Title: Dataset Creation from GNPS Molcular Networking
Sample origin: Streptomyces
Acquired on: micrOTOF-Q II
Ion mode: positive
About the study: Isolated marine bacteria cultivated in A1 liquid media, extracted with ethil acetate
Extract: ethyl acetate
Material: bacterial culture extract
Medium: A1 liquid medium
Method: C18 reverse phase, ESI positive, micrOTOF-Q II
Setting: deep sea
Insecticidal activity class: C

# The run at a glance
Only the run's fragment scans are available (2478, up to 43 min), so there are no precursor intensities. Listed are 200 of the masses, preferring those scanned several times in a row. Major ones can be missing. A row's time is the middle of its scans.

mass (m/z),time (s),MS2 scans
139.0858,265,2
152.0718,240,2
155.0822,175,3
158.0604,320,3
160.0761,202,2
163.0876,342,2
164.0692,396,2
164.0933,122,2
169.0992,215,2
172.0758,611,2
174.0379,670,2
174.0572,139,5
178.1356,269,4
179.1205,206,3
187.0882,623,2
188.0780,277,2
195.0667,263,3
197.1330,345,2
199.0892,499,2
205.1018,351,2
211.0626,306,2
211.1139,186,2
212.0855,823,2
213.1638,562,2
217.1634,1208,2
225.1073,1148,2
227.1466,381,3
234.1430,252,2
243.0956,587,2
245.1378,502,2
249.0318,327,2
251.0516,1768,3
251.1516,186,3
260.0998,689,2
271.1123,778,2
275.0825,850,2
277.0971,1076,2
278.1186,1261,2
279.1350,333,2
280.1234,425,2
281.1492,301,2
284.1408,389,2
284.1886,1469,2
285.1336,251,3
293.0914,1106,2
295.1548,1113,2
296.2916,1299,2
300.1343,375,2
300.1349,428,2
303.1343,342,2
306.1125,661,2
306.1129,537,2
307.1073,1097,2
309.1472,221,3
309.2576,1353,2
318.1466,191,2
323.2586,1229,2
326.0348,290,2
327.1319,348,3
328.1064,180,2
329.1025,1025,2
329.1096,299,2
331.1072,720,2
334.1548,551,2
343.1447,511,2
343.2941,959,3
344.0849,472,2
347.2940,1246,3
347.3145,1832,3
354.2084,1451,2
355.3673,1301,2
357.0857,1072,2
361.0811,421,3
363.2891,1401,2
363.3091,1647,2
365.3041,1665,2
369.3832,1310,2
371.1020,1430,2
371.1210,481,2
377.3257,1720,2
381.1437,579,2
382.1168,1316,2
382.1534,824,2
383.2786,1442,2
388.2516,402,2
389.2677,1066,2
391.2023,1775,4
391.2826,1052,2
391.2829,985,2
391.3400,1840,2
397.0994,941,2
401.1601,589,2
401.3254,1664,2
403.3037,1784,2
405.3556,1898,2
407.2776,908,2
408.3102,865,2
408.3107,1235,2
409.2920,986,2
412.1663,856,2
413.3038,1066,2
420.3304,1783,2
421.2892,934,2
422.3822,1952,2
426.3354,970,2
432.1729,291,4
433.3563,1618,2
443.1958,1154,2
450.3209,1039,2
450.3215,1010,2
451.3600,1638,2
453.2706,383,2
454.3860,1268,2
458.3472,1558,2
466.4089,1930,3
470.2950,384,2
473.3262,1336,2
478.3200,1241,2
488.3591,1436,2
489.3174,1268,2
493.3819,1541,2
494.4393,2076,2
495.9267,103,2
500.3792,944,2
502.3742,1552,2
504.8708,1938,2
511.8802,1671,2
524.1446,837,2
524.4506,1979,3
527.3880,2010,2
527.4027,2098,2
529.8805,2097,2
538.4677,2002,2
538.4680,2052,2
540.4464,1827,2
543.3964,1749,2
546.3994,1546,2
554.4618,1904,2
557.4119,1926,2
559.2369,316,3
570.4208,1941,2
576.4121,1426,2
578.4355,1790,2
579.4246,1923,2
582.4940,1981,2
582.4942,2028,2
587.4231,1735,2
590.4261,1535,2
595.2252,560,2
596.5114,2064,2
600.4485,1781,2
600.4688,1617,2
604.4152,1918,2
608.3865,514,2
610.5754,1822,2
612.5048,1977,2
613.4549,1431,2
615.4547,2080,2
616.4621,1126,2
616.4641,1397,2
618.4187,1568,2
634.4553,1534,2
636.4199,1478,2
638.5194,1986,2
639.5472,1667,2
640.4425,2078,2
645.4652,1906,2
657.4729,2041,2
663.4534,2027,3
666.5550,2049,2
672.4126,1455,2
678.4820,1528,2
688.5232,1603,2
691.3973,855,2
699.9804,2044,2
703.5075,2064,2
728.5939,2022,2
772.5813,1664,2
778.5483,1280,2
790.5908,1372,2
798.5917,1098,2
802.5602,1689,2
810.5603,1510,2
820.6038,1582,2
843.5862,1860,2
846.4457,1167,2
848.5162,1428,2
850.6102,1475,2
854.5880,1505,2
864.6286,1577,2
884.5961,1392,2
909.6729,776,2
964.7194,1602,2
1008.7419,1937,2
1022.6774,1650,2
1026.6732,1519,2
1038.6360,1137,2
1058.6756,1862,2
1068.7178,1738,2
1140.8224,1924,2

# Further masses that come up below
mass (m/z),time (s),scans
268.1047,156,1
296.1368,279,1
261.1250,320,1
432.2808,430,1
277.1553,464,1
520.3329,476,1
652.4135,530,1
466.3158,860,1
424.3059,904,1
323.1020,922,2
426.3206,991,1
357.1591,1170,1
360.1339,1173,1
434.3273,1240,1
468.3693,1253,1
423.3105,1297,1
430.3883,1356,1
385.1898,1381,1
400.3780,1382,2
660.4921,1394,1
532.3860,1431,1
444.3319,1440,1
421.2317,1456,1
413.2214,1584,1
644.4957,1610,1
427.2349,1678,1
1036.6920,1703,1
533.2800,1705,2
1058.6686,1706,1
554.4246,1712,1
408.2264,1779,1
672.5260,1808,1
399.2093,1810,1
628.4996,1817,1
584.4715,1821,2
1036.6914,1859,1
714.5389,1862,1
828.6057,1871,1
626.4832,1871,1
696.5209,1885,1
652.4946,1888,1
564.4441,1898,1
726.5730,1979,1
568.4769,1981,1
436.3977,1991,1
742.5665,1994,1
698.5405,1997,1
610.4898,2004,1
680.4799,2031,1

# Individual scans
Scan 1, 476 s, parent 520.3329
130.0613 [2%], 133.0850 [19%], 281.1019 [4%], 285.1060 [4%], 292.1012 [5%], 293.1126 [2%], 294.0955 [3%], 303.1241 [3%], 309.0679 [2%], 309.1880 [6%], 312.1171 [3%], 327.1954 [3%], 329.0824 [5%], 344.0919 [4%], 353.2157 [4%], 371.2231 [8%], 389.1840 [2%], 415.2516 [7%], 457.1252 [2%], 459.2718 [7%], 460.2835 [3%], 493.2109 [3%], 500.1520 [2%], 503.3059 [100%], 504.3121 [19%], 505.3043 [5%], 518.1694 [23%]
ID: Likely undecaethylene glycol, OCCOCCOCCOCCOCCOCCOCCOCCOCCOCCOCCO (C22H46O12, [M+NH4]+). This scan alone may not settle the call. (p = 0.79).
Chance of each structure for C22H46O12 [M+NH4]+: undecaethylene glycol, OCCOCCOCCOCCOCCOCCOCCOCCOCCOCCOCCO: 79%; something else: 21%
Fragment ions: 503.3059 = C22H47O12+ (loss of NH3); 415.2516 = C18H39O10+ (piece *OCCOCCOCCOCCOCCOCCOCCOCCOCCO); 371.2231 = C16H35O9+ (piece *OCCOCCOCCOCCOCCOCCOCCOCCO); 133.0850 = C6H13O3+ (piece *CCOCCOCCO)

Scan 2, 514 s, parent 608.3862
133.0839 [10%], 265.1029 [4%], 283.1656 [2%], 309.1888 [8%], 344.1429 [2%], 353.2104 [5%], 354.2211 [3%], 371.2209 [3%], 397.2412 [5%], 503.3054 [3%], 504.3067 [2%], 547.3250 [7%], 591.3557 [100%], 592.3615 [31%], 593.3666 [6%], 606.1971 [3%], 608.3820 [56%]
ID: Likely HO-PEG13-OH, OCCOCCOCCOCCOCCOCCOCCOCCOCCOCCOCCOCCOCCO (C26H54O14, [M+NH4]+). (p = 0.73).
Chance of each structure for C26H54O14 [M+NH4]+: HO-PEG13-OH, OCCOCCOCCOCCOCCOCCOCCOCCOCCOCCOCCOCCOCCO: 73%; something else: 27%
Fragment ions: 608.3820 = C26H58NO14+ precursor; 591.3557 = C26H55O14+ (loss of NH3); 309.1888 = C14H29O7+ (piece *CCOCCOCCOCCOCCOCCOCCO)

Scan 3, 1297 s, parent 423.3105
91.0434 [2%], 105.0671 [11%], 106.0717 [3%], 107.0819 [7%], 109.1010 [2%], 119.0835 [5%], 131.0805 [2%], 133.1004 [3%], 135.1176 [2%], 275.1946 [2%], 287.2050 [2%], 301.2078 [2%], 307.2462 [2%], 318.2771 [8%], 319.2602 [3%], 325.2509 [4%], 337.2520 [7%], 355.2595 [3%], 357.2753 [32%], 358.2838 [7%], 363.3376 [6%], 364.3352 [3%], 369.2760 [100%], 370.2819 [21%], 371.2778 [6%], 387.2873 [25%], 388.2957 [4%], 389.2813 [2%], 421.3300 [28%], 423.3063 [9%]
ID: [M+H]+ of C25H42O5; a weak lead is COC(=O)CCC(C)C1CCC2C3C(O)C(O)C4CC(O)CCC4(C)C3CCC12C or something close to it. (p = 0.54).
Fragment ions: 423.3063 = C25H43O5+ precursor; 387.2873 = C25H39O3+ (loss of 2 H2O); 369.2760 = C25H37O2+ (loss of 3 H2O); 357.2753 = C24H37O2+; 337.2520 = C24H33O+

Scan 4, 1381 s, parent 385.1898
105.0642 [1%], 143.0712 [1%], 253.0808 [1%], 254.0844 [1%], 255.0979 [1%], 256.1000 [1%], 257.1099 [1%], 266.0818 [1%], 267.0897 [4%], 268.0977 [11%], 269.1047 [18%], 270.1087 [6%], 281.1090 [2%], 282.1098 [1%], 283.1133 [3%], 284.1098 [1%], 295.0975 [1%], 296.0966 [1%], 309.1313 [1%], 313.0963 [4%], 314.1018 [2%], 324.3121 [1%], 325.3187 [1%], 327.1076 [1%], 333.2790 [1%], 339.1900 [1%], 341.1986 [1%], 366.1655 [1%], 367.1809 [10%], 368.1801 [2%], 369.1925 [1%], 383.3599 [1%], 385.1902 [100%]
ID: Likely 6-[4-(acridin-9-ylamino)phenyl]hexanoic acid, O=C(O)CCCCCc1ccc(Nc2c3ccccc3nc3ccccc23)cc1 (C25H24N2O2, [M+H]+). (p = 0.72). Likely class: Quinolines and derivatives.
Chance of each structure for C25H24N2O2 [M+H]+: 6-[4-(acridin-9-ylamino)phenyl]hexanoic acid, O=C(O)CCCCCc1ccc(Nc2c3ccccc3nc3ccccc23)cc1: 72%; something else: 28%
Fragment ions: 385.1902 = C25H25N2O2+ precursor; 367.1809 = C25H23N2O+ (loss of H2O); 341.1986 = C24H25N2+ (loss of CO2); 313.0963 = C20H13N2O2+ (loss of C5H12); 269.1047 = C19H13N2+ (piece *c1ccc(Nc2c3ccccc3nc3ccccc23)cc1); 268.0977 = C19H12N2+•; 267.0897 = C19H11N2+

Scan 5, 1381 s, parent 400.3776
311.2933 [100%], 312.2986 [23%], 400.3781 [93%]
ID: [M]+ of C24H50NO3; a weak lead is 2-hydroxyethyl-dimethyl-(2-octadecanoyloxyethyl)azanium, CCCCCCCCCCCCCCCCCC(=O)OCC[N+](C)(C)CCO or something close to it. (p = 0.59).
Fragment ions: 400.3781 = C24H50NO3+ precursor; 311.2933 = C20H39O2+ (loss of C4H11NO)

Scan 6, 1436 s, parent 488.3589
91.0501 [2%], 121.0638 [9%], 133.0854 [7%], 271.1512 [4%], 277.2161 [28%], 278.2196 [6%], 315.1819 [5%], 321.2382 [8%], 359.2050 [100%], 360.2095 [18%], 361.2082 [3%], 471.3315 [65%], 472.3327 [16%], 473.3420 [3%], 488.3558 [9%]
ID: Likely CC(C)(C)CC(C)(C)c1ccc(OCCOCCOCCOCCOCCOCCO)cc1 (C26H46O7, [M+NH4]+). (p = 0.74).
Chance of each structure for C26H46O7 [M+NH4]+: CC(C)(C)CC(C)(C)c1ccc(OCCOCCOCCOCCOCCOCCO)cc1: 74%; something else: 26%
Fragment ions: 488.3558 = C26H50NO7+ precursor; 471.3315 = C26H47O7+ (loss of NH3); 359.2050 = C18H31O7+ (piece *c1ccc(OCCOCCOCCOCCOCCOCCO)cc1); 271.1512 = C14H23O5+; 121.0638 = C8H9O+

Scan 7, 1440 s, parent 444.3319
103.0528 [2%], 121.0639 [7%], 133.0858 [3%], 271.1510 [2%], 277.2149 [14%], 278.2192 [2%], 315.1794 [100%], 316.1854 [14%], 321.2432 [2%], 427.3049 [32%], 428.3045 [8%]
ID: Likely CC(C)(C)CC(C)(C)c1ccc(OCCOCCOCCOCCOCCO)cc1 (C24H42O6, [M+NH4]+). (p = 0.74).
Chance of each structure for C24H42O6 [M+NH4]+: CC(C)(C)CC(C)(C)c1ccc(OCCOCCOCCOCCOCCO)cc1: 74%; something else: 26%
Fragment ions: 427.3049 = C24H43O6+ (loss of NH3); 315.1794 = C16H27O6+ (piece *c1ccc(OCCOCCOCCOCCOCCO)cc1); 121.0639 = C8H9O+

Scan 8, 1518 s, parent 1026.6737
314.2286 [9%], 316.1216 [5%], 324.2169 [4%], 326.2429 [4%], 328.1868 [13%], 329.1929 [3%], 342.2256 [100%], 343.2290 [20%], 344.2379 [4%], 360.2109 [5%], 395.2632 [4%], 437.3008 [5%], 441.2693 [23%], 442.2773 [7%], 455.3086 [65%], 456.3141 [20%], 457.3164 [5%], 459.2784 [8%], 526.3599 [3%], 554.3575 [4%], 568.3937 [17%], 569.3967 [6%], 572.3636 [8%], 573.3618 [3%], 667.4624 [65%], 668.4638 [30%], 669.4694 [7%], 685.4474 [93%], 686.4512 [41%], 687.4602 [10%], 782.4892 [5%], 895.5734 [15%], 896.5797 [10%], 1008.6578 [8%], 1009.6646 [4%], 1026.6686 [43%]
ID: [M+H]+ of C51H91N7O14; a weak lead is CC(C)CCCCCCCC(O)CC(=O)NC(CCC(=O)O)C(=O)NC(CC(C)C)C(=O)NC(CC(C)C)C(=O)NC(C(=O)NC(CC(=O)O)C(=O)NC(CC(C)C)C(=O)NC(CC(C)C)C(=O)O)C(C)C or something close to it. (p = 0.51). Likely class: Carboxylic acids and derivatives.
Chance of each structure for C51H91N7O14 [M+H]+: CC(C)CCCCCCCC(O)CC(=O)NC(CCC(=O)O)C(=O)NC(CC(C)C)C(=O)NC(CC(C)C)C(=O)NC(C(=O)NC(CC(=O)O)C(=O)NC(CC(C)C)C(=O)NC(CC(C)C)C(=O)O)C(C)C: 31%; something else: 69%
Fragment ions: 1026.6686 = C51H92N7O14+ precursor; 1008.6578 = C51H90N7O13+ (loss of H2O); 782.4892 = C39H68N5O11+; 326.2429 = C17H32N3O3+; 314.2286 = C13H28N7O2+

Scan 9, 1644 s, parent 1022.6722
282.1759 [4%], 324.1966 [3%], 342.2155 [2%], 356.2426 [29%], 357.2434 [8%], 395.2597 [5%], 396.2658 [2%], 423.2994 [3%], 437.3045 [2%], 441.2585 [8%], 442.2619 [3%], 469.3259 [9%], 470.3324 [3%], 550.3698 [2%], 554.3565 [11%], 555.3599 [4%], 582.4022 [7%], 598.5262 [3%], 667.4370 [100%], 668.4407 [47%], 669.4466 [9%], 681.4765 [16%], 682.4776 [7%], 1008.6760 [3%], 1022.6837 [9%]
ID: Likely Surfactin B, CC(C)CCCCCCCCC1CC(=O)NC(CCC(=O)O)C(=O)NC(CC(C)C)C(=O)NC(CC(C)C)C(=O)NC(C(C)C)C(=O)NC(CC(=O)O)C(=O)NC(CC(C)C)C(=O)NC(CC(C)C)C(=O)O1 or a close isomer (C52H91N7O13, [M+H]+). (p = 0.75).
Chance of each structure for C52H91N7O13 [M+H]+: Surfactin B, CC(C)CCCCCCCCC1CC(=O)NC(CCC(=O)O)C(=O)NC(CC(C)C)C(=O)NC(CC(C)C)C(=O)NC(C(C)C)C(=O)NC(CC(=O)O)C(=O)NC(CC(C)C)C(=O)NC(CC(C)C)C(=O)O1: 20%; Surfactin, CCCCCCCCCCCC1CC(=O)NC(CCC(=O)O)C(=O)NC(CC(C)C)C(=O)NC(CC(C)C)C(=O)NC(C(C)C)C(=O)NC(CC(=O)O)C(=O)NC(CC(C)C)C(=O)NC(CC(C)C)C(=O)O1: 5%; something else: 75%

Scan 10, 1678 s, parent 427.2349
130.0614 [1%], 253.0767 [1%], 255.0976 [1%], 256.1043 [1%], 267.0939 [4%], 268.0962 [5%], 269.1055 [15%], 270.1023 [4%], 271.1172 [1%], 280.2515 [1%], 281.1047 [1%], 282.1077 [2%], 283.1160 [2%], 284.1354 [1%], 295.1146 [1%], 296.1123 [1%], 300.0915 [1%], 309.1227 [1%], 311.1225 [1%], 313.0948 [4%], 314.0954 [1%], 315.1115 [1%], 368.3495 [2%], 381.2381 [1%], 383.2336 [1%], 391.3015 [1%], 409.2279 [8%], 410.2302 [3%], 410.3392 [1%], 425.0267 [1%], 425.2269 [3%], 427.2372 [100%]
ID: Likely 9-[4-(acridin-9-ylamino)phenyl]nonanoic acid, O=C(O)CCCCCCCCc1ccc(Nc2c3ccccc3nc3ccccc23)cc1 (C28H30N2O2, [M+H]+). (p = 0.71).
Chance of each structure for C28H30N2O2 [M+H]+: 9-[4-(acridin-9-ylamino)phenyl]nonanoic acid, O=C(O)CCCCCCCCc1ccc(Nc2c3ccccc3nc3ccccc23)cc1: 71%; something else: 29%
Fragment ions: 427.2372 = C28H31N2O2+ precursor; 409.2279 = C28H29N2O+ (loss of H2O); 315.1115 = C20H15N2O2+; 313.0948 = C20H13N2O2+; 281.1047 = C20H13N2+; 270.1023 = C20H14O+•; 269.1055 = C19H13N2+ (piece *c1ccc(Nc2c3ccccc3nc3ccccc23)cc1)

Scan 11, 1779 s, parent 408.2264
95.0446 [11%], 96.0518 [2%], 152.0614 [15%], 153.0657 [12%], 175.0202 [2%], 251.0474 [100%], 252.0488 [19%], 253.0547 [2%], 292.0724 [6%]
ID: Likely Isodecyl diphenyl phosphate, CC(C)CCCCCCCOP(=O)(Oc1ccccc1)Oc1ccccc1 or a close isomer (C22H31O4P, [M+NH4]+). (p = 0.88).
Chance of each structure for C22H31O4P [M+NH4]+: Isodecyl diphenyl phosphate, CC(C)CCCCCCCOP(=O)(Oc1ccccc1)Oc1ccccc1: 49%; decyl diphenyl phosphate, CCCCCCCCCCOP(=O)(Oc1ccccc1)Oc1ccccc1: 8%; 3,7-dimethyloctyl diphenyl phosphate, CC(C)CCCC(C)CCOP(=O)(Oc1ccccc1)Oc1ccccc1: 5%; something else: 38%
Fragment ions: 251.0474 = C12H12O4P+; 153.0657 = C5H14O3P+

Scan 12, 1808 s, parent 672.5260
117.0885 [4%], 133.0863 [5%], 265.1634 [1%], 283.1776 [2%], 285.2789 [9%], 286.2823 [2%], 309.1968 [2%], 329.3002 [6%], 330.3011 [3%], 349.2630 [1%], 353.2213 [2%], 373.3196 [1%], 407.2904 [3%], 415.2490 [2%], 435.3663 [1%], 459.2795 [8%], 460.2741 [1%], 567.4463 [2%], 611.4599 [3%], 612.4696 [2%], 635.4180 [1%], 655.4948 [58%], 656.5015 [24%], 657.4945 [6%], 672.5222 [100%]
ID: [M+NH4]+ of C34H70O11; a weak lead is CCCCCCCCCCCCCCOCCOCCOCCOCCOCCOCCOCCOCCOCCOCCO or something close to it. (p = 0.53).
Fragment ions: 672.5222 = C34H74NO11+ precursor; 655.4948 = C34H71O11+ (loss of NH3); 459.2795 = C20H43O11+; 285.2789 = C18H37O2+; 133.0863 = C6H13O3+

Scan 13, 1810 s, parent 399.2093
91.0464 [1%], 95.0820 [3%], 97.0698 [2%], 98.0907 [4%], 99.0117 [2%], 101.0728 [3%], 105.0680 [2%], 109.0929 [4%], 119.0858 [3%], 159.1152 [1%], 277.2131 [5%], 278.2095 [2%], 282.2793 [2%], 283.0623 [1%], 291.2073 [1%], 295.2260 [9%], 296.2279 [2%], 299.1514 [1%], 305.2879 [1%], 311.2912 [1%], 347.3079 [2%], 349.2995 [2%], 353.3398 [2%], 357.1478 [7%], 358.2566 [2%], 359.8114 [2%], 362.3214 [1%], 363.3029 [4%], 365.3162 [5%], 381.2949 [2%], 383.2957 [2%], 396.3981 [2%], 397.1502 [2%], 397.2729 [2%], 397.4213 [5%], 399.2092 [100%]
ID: [M+H-H2O]+ of C23H32N2O3S; best candidate, uncertain: Zanoterone, C#CC1(O)CCC2C3CCC4Cc5nn(S(C)(=O)=O)cc5CC4(C)C3CCC21C.

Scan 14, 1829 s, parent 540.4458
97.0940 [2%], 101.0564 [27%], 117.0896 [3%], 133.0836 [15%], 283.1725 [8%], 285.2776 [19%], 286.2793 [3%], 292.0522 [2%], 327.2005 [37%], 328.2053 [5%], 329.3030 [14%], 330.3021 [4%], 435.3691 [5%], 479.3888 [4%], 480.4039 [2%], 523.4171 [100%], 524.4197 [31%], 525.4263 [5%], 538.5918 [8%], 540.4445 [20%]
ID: [M+NH4]+ of C28H58O8; a weak lead is CCCCCCCCCCCCCCOCCOCCOCCOCCOCCOCCOCCO or something close to it. (p = 0.64).
Fragment ions: 540.4445 = C28H62NO8+ precursor; 523.4171 = C28H59O8+ (loss of NH3); 479.3888 = C26H55O7+ (loss of C2H7NO); 327.2005 = C14H31O8+; 285.2776 = C18H37O2+; 283.1725 = C12H27O7+

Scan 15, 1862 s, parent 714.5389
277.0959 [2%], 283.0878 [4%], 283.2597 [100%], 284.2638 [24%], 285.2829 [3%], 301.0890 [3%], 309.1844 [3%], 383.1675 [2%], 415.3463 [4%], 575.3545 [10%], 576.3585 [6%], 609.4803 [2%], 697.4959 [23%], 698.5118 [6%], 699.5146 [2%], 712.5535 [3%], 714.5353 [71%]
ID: [M+NH4]+ of C36H72O12; a weak lead is CCCCCCCCCCCCCCCC(=O)OCCOCCOCCOCCOCCOCCOCCOCCOCCOCCO or something close to it. This scan alone may not settle the call. (p = 0.64).
Fragment ions: 714.5353 = C36H76NO12+ precursor; 283.2597 = C18H35O2+

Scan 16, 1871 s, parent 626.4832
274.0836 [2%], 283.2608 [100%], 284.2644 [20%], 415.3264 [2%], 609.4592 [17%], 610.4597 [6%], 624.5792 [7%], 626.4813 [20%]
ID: Likely CCCCCCCCCCCCCCCC(=O)OCCOCCOCCOCCOCCOCCOCCOCCO or a close isomer (C32H64O10, [M+NH4]+). (p = 0.73).
Fragment ions: 626.4813 = C32H68NO10+ precursor; 283.2608 = C18H35O2+

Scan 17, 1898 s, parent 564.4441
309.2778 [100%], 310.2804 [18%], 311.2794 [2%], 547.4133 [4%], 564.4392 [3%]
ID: Likely CCCCCCCCC=CCCCCCCCC(=O)OCCOCCOCCOCCOCCOCCO or a close isomer (C30H58O8, [M+NH4]+). (p = 0.73).
Fragment ions: 564.4392 = C30H62NO8+ precursor; 309.2778 = C20H37O2+

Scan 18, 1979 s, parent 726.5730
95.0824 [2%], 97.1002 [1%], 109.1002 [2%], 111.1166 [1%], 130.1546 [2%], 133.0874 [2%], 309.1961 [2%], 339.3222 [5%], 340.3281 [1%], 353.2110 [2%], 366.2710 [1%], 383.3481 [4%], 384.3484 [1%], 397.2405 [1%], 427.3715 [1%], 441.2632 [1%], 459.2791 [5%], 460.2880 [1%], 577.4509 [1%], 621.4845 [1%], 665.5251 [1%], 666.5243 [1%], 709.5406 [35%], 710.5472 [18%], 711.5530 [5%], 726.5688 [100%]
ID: [M+NH4]+ of C38H76O11; a weak lead is CCCCCCCCC=CCCCCCCCCOCCOCCOCCOCCOCCOCCOCCOCCOCCOCCO or something close to it. (p = 0.53).
Fragment ions: 726.5688 = C38H80NO11+ precursor; 709.5406 = C38H77O11+ (loss of NH3); 459.2791 = C20H43O11+; 383.3481 = C24H47O3+; 353.2110 = C23H29O3+; 339.3222 = C22H43O2+; 109.1002 = C8H13+

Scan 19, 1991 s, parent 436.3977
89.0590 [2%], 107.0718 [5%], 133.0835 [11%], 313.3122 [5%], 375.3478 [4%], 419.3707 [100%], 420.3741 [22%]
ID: [M+NH4]+ of C24H50O5; a weak lead is 2-[2-[2-(2-hexadecoxyethoxy)ethoxy]ethoxy]ethanol, CCCCCCCCCCCCCCCCOCCOCCOCCOCCO or something close to it. (p = 0.54). Likely class: Organooxygen compounds.
Fragment ions: 419.3707 = C24H51O5+ (loss of NH3)

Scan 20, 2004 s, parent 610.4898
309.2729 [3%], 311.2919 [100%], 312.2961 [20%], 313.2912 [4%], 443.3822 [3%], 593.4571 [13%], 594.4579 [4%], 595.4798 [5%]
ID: [M+NH4]+ of C32H64O9; a weak lead is CCCCCCCCCCCCCCCCCC(=O)OCCOCCOCCOCCOCCOCCOCCO or something close to it. (p = 0.56). Likely class: Fatty Acyls.
Fragment ions: 593.4571 = C32H65O9+ (loss of NH3); 311.2919 = C20H39O2+

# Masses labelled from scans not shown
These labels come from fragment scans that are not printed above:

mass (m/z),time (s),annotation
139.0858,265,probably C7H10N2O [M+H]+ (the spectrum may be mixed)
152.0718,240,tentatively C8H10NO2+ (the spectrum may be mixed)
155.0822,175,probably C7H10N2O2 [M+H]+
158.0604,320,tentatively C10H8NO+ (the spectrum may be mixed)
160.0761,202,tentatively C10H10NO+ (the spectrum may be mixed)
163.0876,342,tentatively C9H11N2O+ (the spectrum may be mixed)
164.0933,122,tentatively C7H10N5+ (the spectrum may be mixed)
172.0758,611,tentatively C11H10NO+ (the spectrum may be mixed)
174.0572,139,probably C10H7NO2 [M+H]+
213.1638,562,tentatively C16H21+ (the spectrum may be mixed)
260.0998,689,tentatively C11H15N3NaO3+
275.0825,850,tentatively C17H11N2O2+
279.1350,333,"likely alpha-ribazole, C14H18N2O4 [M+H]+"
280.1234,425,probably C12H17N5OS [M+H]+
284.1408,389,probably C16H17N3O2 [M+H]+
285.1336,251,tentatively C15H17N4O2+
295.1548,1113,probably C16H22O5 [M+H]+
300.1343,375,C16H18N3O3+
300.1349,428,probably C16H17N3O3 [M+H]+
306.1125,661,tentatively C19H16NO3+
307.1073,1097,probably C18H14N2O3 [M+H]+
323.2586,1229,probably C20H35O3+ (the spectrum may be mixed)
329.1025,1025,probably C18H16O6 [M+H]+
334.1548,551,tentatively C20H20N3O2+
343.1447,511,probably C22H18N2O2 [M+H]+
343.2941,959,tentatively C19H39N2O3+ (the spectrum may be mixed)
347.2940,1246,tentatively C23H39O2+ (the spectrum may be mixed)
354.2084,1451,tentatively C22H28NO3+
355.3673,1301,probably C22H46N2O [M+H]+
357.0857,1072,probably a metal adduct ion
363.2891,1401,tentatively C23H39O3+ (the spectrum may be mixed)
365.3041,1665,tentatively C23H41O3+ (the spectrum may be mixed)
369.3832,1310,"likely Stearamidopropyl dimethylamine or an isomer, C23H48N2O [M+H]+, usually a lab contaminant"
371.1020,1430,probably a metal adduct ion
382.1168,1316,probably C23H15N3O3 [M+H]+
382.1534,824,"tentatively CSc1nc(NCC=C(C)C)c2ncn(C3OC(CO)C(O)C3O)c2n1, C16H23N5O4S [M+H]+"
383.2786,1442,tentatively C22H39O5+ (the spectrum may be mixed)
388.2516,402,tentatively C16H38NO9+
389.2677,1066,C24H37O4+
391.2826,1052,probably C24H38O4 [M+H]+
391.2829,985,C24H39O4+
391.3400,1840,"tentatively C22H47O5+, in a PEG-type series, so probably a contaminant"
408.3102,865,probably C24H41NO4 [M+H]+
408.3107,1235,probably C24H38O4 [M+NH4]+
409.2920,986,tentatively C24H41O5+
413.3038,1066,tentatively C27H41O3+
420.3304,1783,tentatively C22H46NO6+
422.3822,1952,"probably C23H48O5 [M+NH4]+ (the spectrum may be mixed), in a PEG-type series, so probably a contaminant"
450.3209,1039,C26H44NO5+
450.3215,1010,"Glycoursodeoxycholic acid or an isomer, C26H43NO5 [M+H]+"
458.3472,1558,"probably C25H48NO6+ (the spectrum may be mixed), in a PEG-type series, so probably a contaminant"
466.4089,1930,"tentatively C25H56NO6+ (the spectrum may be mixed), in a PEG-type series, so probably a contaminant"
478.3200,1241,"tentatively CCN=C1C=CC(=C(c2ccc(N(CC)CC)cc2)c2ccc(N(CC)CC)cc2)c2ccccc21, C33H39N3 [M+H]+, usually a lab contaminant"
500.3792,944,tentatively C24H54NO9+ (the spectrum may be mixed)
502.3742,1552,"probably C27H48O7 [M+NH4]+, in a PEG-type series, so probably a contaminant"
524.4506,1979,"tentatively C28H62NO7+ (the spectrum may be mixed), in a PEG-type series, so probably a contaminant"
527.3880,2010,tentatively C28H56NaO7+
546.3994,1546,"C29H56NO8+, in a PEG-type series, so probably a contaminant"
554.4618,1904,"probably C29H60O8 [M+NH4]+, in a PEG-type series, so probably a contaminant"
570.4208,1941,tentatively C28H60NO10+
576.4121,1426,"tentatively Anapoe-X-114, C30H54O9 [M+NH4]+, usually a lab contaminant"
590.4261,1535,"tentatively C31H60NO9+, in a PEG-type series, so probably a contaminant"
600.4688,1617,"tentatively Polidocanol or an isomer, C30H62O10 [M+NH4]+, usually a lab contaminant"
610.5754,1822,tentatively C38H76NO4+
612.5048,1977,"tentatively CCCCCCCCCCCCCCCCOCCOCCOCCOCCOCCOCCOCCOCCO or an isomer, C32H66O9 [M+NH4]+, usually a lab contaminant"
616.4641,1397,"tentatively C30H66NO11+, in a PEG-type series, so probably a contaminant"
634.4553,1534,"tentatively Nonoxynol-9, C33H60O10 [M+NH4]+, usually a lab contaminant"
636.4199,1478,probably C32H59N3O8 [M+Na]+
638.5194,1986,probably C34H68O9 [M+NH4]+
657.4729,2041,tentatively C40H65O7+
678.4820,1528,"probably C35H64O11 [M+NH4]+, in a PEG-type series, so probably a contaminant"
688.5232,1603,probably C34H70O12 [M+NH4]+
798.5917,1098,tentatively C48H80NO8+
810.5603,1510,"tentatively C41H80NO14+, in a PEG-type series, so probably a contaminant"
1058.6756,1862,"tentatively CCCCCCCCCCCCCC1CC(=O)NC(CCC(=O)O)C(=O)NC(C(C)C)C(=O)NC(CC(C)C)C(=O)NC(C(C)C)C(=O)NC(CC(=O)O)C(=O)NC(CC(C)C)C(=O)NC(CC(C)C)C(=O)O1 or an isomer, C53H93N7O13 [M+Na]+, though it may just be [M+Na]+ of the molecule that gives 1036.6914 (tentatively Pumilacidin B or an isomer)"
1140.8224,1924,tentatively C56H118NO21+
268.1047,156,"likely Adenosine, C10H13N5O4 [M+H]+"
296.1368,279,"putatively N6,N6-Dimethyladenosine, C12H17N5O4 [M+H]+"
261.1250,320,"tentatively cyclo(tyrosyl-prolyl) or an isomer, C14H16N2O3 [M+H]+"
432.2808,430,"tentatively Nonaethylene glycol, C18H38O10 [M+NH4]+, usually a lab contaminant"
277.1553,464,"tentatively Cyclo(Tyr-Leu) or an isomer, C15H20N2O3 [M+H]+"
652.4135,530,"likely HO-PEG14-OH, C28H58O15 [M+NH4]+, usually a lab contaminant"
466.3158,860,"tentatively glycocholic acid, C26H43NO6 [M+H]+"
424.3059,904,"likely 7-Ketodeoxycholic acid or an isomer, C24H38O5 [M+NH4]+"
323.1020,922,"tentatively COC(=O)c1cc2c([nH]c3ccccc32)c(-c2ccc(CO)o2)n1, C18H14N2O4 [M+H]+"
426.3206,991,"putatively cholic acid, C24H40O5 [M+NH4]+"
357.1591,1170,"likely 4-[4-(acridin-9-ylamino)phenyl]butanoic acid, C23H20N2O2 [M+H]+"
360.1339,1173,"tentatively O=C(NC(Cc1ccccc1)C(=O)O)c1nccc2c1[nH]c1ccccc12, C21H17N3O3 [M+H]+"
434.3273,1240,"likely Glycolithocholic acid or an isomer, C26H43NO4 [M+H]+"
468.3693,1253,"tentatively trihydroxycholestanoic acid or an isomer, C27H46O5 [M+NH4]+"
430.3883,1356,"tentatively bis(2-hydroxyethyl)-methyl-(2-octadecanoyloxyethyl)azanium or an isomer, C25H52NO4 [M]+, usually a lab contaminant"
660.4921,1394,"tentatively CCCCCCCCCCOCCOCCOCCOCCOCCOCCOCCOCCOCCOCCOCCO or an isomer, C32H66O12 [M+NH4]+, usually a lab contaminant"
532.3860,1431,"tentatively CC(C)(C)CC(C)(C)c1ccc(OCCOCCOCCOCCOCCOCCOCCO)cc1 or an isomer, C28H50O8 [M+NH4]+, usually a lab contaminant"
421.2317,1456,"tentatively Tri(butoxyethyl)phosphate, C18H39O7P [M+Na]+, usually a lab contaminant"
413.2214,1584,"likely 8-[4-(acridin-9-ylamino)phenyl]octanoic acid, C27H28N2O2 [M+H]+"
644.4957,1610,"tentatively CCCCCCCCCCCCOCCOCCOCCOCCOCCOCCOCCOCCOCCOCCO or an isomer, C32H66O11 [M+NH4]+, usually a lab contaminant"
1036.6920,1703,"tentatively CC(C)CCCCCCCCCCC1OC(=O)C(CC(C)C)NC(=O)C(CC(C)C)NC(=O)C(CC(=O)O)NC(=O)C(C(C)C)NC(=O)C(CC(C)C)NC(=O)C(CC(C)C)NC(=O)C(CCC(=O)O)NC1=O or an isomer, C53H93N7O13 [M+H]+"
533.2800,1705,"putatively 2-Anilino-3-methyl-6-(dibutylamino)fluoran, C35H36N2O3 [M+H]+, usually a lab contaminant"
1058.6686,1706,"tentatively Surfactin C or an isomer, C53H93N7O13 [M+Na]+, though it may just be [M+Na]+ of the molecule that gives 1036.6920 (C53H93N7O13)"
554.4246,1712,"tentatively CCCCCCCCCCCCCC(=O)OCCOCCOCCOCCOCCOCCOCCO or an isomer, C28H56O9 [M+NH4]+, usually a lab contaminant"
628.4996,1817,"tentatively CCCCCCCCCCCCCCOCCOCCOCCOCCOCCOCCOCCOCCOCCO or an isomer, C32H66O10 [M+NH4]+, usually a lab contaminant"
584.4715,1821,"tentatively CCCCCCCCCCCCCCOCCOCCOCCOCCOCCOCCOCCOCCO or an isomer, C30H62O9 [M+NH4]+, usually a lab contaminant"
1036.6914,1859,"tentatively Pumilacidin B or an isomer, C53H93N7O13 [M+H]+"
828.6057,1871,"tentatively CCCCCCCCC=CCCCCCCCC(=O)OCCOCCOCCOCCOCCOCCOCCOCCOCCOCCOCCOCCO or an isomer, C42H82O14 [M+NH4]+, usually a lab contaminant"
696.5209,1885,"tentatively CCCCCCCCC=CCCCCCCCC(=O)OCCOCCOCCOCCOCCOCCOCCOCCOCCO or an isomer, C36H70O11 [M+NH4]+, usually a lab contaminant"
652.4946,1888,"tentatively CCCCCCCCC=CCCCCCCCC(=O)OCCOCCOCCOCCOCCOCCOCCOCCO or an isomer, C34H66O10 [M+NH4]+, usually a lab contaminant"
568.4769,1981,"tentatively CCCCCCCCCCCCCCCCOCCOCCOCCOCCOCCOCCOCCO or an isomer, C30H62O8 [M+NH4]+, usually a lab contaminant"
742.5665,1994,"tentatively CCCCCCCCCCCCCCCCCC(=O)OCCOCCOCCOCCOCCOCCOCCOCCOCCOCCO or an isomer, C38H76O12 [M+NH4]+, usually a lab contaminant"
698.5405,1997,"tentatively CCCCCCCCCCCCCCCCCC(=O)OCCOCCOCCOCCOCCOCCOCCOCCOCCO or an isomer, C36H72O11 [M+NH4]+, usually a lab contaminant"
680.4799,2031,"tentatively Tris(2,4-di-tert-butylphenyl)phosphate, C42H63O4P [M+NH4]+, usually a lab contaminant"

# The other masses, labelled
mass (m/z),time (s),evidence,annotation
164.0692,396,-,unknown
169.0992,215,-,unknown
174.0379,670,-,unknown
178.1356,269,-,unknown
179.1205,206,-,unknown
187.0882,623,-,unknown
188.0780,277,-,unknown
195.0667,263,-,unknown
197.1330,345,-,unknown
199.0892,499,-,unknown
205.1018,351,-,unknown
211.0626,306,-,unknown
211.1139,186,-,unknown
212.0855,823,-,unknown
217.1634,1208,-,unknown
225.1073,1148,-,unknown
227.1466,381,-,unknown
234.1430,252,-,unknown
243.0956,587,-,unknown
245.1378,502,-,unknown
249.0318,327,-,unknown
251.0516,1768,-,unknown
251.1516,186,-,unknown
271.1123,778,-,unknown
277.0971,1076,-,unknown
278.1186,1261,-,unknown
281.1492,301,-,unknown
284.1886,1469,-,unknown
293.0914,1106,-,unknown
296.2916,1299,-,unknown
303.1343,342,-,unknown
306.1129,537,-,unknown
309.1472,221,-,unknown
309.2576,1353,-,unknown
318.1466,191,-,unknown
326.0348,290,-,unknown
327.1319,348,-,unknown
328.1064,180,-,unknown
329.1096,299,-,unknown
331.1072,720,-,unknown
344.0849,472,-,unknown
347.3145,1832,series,"probably an ethoxylated polymer, in a series with steps of C2H4O"
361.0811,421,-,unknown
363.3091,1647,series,"probably an ethoxylated polymer, in a series with steps of C2H4O"
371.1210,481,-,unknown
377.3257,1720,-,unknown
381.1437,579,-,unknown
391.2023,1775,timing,"probably [M+H]+ of the molecule that gives 408.2264 (likely Isodecyl diphenyl phosphate or an isomer), usually a lab contaminant"
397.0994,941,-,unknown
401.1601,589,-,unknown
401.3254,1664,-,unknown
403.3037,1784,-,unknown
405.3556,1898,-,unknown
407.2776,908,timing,probably [M+H]+ of the molecule that gives 424.3059 (likely 7-Ketodeoxycholic acid or an isomer)
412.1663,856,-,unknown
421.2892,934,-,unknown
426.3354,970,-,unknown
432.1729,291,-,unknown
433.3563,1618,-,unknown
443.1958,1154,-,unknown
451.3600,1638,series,"probably an ethoxylated polymer, in a series with steps of C2H4O"
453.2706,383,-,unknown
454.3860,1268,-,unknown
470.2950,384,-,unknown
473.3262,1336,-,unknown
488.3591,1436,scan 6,"likely CC(C)(C)CC(C)(C)c1ccc(OCCOCCOCCOCCOCCOCCO)cc1, C26H46O7 [M+NH4]+, usually a lab contaminant"
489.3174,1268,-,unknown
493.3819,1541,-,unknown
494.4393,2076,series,"probably an ethoxylated polymer, in a series with steps of C2H4O"
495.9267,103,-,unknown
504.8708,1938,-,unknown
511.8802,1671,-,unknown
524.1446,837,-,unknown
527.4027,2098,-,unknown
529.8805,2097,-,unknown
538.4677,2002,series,"probably an ethoxylated polymer, in a series with steps of C2H4O"
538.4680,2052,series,"probably an ethoxylated polymer, in a series with steps of C2H4O"
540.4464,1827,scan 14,"tentatively CCCCCCCCCCCCCCOCCOCCOCCOCCOCCOCCOCCO or an isomer, C28H58O8 [M+NH4]+, usually a lab contaminant"
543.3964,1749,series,"probably an ethoxylated polymer, in a series with steps of C2H4O"
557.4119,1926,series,"probably an ethoxylated polymer, in a series with steps of C2H4O"
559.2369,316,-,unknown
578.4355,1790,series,"probably an ethoxylated polymer, in a series with steps of C2H4O"
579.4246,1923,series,"probably an ethoxylated polymer, in a series with steps of C2H4O"
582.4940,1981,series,"probably an ethoxylated polymer, in a series with steps of C2H4O"
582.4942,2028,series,"probably an ethoxylated polymer, in a series with steps of C2H4O"
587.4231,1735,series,"probably an ethoxylated polymer, in a series with steps of C2H4O"
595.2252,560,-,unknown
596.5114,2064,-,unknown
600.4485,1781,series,"probably an ethoxylated polymer, in a series with steps of C2H4O"
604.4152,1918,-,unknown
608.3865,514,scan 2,"likely HO-PEG13-OH, C26H54O14 [M+NH4]+, usually a lab contaminant"
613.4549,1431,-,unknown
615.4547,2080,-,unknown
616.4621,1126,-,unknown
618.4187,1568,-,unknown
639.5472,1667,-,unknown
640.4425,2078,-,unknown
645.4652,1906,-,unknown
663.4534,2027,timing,"probably [M+H]+ of the molecule that gives 680.4799 (tentatively Tris(2,4-di-tert-butylphenyl)phosphate), usually a lab contaminant"
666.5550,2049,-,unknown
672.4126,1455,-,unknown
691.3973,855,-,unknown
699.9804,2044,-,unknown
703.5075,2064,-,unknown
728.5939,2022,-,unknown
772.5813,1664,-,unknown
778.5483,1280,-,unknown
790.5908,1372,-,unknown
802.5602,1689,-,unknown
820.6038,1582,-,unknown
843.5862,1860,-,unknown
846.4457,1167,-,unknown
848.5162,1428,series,"probably an ethoxylated polymer, in a series with steps of C2H4O"
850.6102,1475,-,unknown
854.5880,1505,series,"probably an ethoxylated polymer, in a series with steps of C2H4O"
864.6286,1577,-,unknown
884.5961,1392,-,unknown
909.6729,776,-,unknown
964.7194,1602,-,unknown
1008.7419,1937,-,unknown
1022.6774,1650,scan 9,"likely Surfactin B or an isomer, C52H91N7O13 [M+H]+"
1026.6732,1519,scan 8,"tentatively CC(C)CCCCCCCC(O)CC(=O)NC(CCC(=O)O)C(=O)NC(CC(C)C)C(=O)NC(CC(C)C)C(=O)NC(C(=O)NC(CC(=O)O)C(=O)NC(CC(C)C)C(=O)NC(CC(C)C)C(=O)O)C(C)C or an isomer, C51H91N7O14 [M+H]+"
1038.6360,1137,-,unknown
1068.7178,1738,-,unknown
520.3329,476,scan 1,"likely undecaethylene glycol, C22H46O12 [M+NH4]+, usually a lab contaminant"
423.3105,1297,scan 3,"tentatively COC(=O)CCC(C)C1CCC2C3C(O)C(O)C4CC(O)CCC4(C)C3CCC12C or an isomer, C25H42O5 [M+H]+"
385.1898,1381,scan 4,"likely 6-[4-(acridin-9-ylamino)phenyl]hexanoic acid, C25H24N2O2 [M+H]+"
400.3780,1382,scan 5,"tentatively 2-hydroxyethyl-dimethyl-(2-octadecanoyloxyethyl)azanium or an isomer, C24H50NO3 [M]+, usually a lab contaminant"
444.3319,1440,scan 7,"likely CC(C)(C)CC(C)(C)c1ccc(OCCOCCOCCOCCOCCO)cc1, C24H42O6 [M+NH4]+, usually a lab contaminant"
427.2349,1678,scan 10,"likely 9-[4-(acridin-9-ylamino)phenyl]nonanoic acid, C28H30N2O2 [M+H]+"
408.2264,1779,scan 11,"likely Isodecyl diphenyl phosphate or an isomer, C22H31O4P [M+NH4]+, usually a lab contaminant"
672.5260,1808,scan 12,"tentatively CCCCCCCCCCCCCCOCCOCCOCCOCCOCCOCCOCCOCCOCCOCCO or an isomer, C34H70O11 [M+NH4]+, usually a lab contaminant"
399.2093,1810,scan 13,"tentatively Zanoterone, C23H32N2O3S [M+H-H2O]+"
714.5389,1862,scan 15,"tentatively CCCCCCCCCCCCCCCC(=O)OCCOCCOCCOCCOCCOCCOCCOCCOCCOCCO or an isomer, C36H72O12 [M+NH4]+, usually a lab contaminant"
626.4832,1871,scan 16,"likely CCCCCCCCCCCCCCCC(=O)OCCOCCOCCOCCOCCOCCOCCOCCO or an isomer, C32H64O10 [M+NH4]+, usually a lab contaminant"
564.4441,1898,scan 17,"likely CCCCCCCCC=CCCCCCCCC(=O)OCCOCCOCCOCCOCCOCCO or an isomer, C30H58O8 [M+NH4]+, usually a lab contaminant"
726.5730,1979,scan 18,"tentatively CCCCCCCCC=CCCCCCCCCOCCOCCOCCOCCOCCOCCOCCOCCOCCOCCO or an isomer, C38H76O11 [M+NH4]+, usually a lab contaminant"
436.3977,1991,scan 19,"tentatively 2-[2-[2-(2-hexadecoxyethoxy)ethoxy]ethoxy]ethanol or an isomer, C24H50O5 [M+NH4]+, usually a lab contaminant"
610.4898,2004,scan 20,"tentatively CCCCCCCCCCCCCCCCCC(=O)OCCOCCOCCOCCOCCOCCOCCO or an isomer, C32H64O9 [M+NH4]+, usually a lab contaminant"

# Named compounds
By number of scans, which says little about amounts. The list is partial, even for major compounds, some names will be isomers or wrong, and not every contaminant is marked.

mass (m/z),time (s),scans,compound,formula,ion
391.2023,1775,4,"likely Isodecyl diphenyl phosphate or an isomer, usually a lab contaminant",C22H31O4P,probably [M+H]+
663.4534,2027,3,"tentatively Tris(2,4-di-tert-butylphenyl)phosphate, usually a lab contaminant",C42H63O4P,probably [M+H]+
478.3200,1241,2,"tentatively CCN=C1C=CC(=C(c2ccc(N(CC)CC)cc2)c2ccc(N(CC)CC)cc2)c2ccccc21, usually a lab contaminant",C33H39N3,[M+H]+
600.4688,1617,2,"tentatively Polidocanol or an isomer, usually a lab contaminant",C30H62O10,[M+NH4]+
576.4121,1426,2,"tentatively Anapoe-X-114, usually a lab contaminant",C30H54O9,[M+NH4]+
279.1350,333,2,likely alpha-ribazole,C14H18N2O4,[M+H]+
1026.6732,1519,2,tentatively CC(C)CCCCCCCC(O)CC(=O)NC(CCC(=O)O)C(=O)NC(CC(C)C)C(=O)NC(CC(C)C)C(=O)NC(C(=O)NC(CC(=O)O)C(=O)NC(CC(C)C)C(=O)NC(CC(C)C)C(=O)O)C(C)C or an isomer,C51H91N7O14,[M+H]+
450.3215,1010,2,Glycoursodeoxycholic acid or an isomer,C26H43NO5,[M+H]+
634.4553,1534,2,"tentatively Nonoxynol-9, usually a lab contaminant",C33H60O10,[M+NH4]+
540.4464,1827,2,"tentatively CCCCCCCCCCCCCCOCCOCCOCCOCCOCCOCCOCCO or an isomer, usually a lab contaminant",C28H58O8,[M+NH4]+
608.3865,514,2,"likely HO-PEG13-OH, usually a lab contaminant",C26H54O14,[M+NH4]+
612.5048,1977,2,"tentatively CCCCCCCCCCCCCCCCOCCOCCOCCOCCOCCOCCOCCOCCO or an isomer, usually a lab contaminant",C32H66O9,[M+NH4]+
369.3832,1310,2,"likely Stearamidopropyl dimethylamine or an isomer, usually a lab contaminant",C23H48N2O,[M+H]+
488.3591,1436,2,"likely CC(C)(C)CC(C)(C)c1ccc(OCCOCCOCCOCCOCCOCCO)cc1, usually a lab contaminant",C26H46O7,[M+NH4]+
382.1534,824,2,tentatively CSc1nc(NCC=C(C)C)c2ncn(C3OC(CO)C(O)C3O)c2n1,C16H23N5O4S,[M+H]+
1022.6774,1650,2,likely Surfactin B or an isomer,C52H91N7O13,[M+H]+
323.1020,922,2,tentatively COC(=O)c1cc2c([nH]c3ccccc32)c(-c2ccc(CO)o2)n1,C18H14N2O4,[M+H]+
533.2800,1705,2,"putatively 2-Anilino-3-methyl-6-(dibutylamino)fluoran, usually a lab contaminant",C35H36N2O3,[M+H]+
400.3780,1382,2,"tentatively 2-hydroxyethyl-dimethyl-(2-octadecanoyloxyethyl)azanium or an isomer, usually a lab contaminant",C24H50NO3,[M]+
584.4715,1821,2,"tentatively CCCCCCCCCCCCCCOCCOCCOCCOCCOCCOCCOCCOCCO or an isomer, usually a lab contaminant",C30H62O9,[M+NH4]+
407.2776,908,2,likely 7-Ketodeoxycholic acid or an isomer,C24H38O5,probably [M+H]+
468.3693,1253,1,tentatively trihydroxycholestanoic acid or an isomer,C27H46O5,[M+NH4]+
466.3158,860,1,tentatively glycocholic acid,C26H43NO6,[M+H]+
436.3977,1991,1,"tentatively 2-[2-[2-(2-hexadecoxyethoxy)ethoxy]ethoxy]ethanol or an isomer, usually a lab contaminant",C24H50O5,[M+NH4]+
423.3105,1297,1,tentatively COC(=O)CCC(C)C1CCC2C3C(O)C(O)C4CC(O)CCC4(C)C3CCC12C or an isomer,C25H42O5,[M+H]+
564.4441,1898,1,"likely CCCCCCCCC=CCCCCCCCC(=O)OCCOCCOCCOCCOCCOCCO or an isomer, usually a lab contaminant",C30H58O8,[M+NH4]+
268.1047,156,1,likely Adenosine,C10H13N5O4,[M+H]+
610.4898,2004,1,"tentatively CCCCCCCCCCCCCCCCCC(=O)OCCOCCOCCOCCOCCOCCOCCO or an isomer, usually a lab contaminant",C32H64O9,[M+NH4]+
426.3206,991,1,putatively cholic acid,C24H40O5,[M+NH4]+
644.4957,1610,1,"tentatively CCCCCCCCCCCCOCCOCCOCCOCCOCCOCCOCCOCCOCCOCCO or an isomer, usually a lab contaminant",C32H66O11,[M+NH4]+
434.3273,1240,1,likely Glycolithocholic acid or an isomer,C26H43NO4,[M+H]+
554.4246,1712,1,"tentatively CCCCCCCCCCCCCC(=O)OCCOCCOCCOCCOCCOCCOCCO or an isomer, usually a lab contaminant",C28H56O9,[M+NH4]+
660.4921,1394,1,"tentatively CCCCCCCCCCOCCOCCOCCOCCOCCOCCOCCOCCOCCOCCOCCO or an isomer, usually a lab contaminant",C32H66O12,[M+NH4]+
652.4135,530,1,"likely HO-PEG14-OH, usually a lab contaminant",C28H58O15,[M+NH4]+
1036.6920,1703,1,tentatively CC(C)CCCCCCCCCCC1OC(=O)C(CC(C)C)NC(=O)C(CC(C)C)NC(=O)C(CC(=O)O)NC(=O)C(C(C)C)NC(=O)C(CC(C)C)NC(=O)C(CC(C)C)NC(=O)C(CCC(=O)O)NC1=O or an isomer,C53H93N7O13,[M+H]+
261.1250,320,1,tentatively cyclo(tyrosyl-prolyl) or an isomer,C14H16N2O3,[M+H]+
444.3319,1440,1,"likely CC(C)(C)CC(C)(C)c1ccc(OCCOCCOCCOCCOCCO)cc1, usually a lab contaminant",C24H42O6,[M+NH4]+
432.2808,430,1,"tentatively Nonaethylene glycol, usually a lab contaminant",C18H38O10,[M+NH4]+
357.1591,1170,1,likely 4-[4-(acridin-9-ylamino)phenyl]butanoic acid,C23H20N2O2,[M+H]+
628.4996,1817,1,"tentatively CCCCCCCCCCCCCCOCCOCCOCCOCCOCCOCCOCCOCCOCCO or an isomer, usually a lab contaminant",C32H66O10,[M+NH4]+
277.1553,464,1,tentatively Cyclo(Tyr-Leu) or an isomer,C15H20N2O3,[M+H]+
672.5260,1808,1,"tentatively CCCCCCCCCCCCCCOCCOCCOCCOCCOCCOCCOCCOCCOCCOCCO or an isomer, usually a lab contaminant",C34H70O11,[M+NH4]+
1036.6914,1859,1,tentatively Pumilacidin B or an isomer,C53H93N7O13,[M+H]+
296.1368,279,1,"putatively N6,N6-Dimethyladenosine",C12H17N5O4,[M+H]+
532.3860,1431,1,"tentatively CC(C)(C)CC(C)(C)c1ccc(OCCOCCOCCOCCOCCOCCOCCO)cc1 or an isomer, usually a lab contaminant",C28H50O8,[M+NH4]+
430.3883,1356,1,"tentatively bis(2-hydroxyethyl)-methyl-(2-octadecanoyloxyethyl)azanium or an isomer, usually a lab contaminant",C25H52NO4,[M]+
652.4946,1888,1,"tentatively CCCCCCCCC=CCCCCCCCC(=O)OCCOCCOCCOCCOCCOCCOCCOCCO or an isomer, usually a lab contaminant",C34H66O10,[M+NH4]+
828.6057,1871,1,"tentatively CCCCCCCCC=CCCCCCCCC(=O)OCCOCCOCCOCCOCCOCCOCCOCCOCCOCCOCCOCCO or an isomer, usually a lab contaminant",C42H82O14,[M+NH4]+
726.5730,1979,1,"tentatively CCCCCCCCC=CCCCCCCCCOCCOCCOCCOCCOCCOCCOCCOCCOCCOCCO or an isomer, usually a lab contaminant",C38H76O11,[M+NH4]+
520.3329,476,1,"likely undecaethylene glycol, usually a lab contaminant",C22H46O12,[M+NH4]+
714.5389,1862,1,"tentatively CCCCCCCCCCCCCCCC(=O)OCCOCCOCCOCCOCCOCCOCCOCCOCCOCCO or an isomer, usually a lab contaminant",C36H72O12,[M+NH4]+
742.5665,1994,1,"tentatively CCCCCCCCCCCCCCCCCC(=O)OCCOCCOCCOCCOCCOCCOCCOCCOCCOCCO or an isomer, usually a lab contaminant",C38H76O12,[M+NH4]+
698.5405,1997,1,"tentatively CCCCCCCCCCCCCCCCCC(=O)OCCOCCOCCOCCOCCOCCOCCOCCOCCO or an isomer, usually a lab contaminant",C36H72O11,[M+NH4]+
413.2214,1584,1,likely 8-[4-(acridin-9-ylamino)phenyl]octanoic acid,C27H28N2O2,[M+H]+
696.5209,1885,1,"tentatively CCCCCCCCC=CCCCCCCCC(=O)OCCOCCOCCOCCOCCOCCOCCOCCOCCO or an isomer, usually a lab contaminant",C36H70O11,[M+NH4]+
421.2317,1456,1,"tentatively Tri(butoxyethyl)phosphate, usually a lab contaminant",C18H39O7P,[M+Na]+
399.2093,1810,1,tentatively Zanoterone,C23H32N2O3S,[M+H-H2O]+
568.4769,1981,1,"tentatively CCCCCCCCCCCCCCCCOCCOCCOCCOCCOCCOCCOCCO or an isomer, usually a lab contaminant",C30H62O8,[M+NH4]+
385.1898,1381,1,likely 6-[4-(acridin-9-ylamino)phenyl]hexanoic acid,C25H24N2O2,[M+H]+
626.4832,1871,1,"likely CCCCCCCCCCCCCCCC(=O)OCCOCCOCCOCCOCCOCCOCCOCCO or an isomer, usually a lab contaminant",C32H64O10,[M+NH4]+
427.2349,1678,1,likely 9-[4-(acridin-9-ylamino)phenyl]nonanoic acid,C28H30N2O2,[M+H]+
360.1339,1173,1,tentatively O=C(NC(Cc1ccccc1)C(=O)O)c1nccc2c1[nH]c1ccccc12,C21H17N3O3,[M+H]+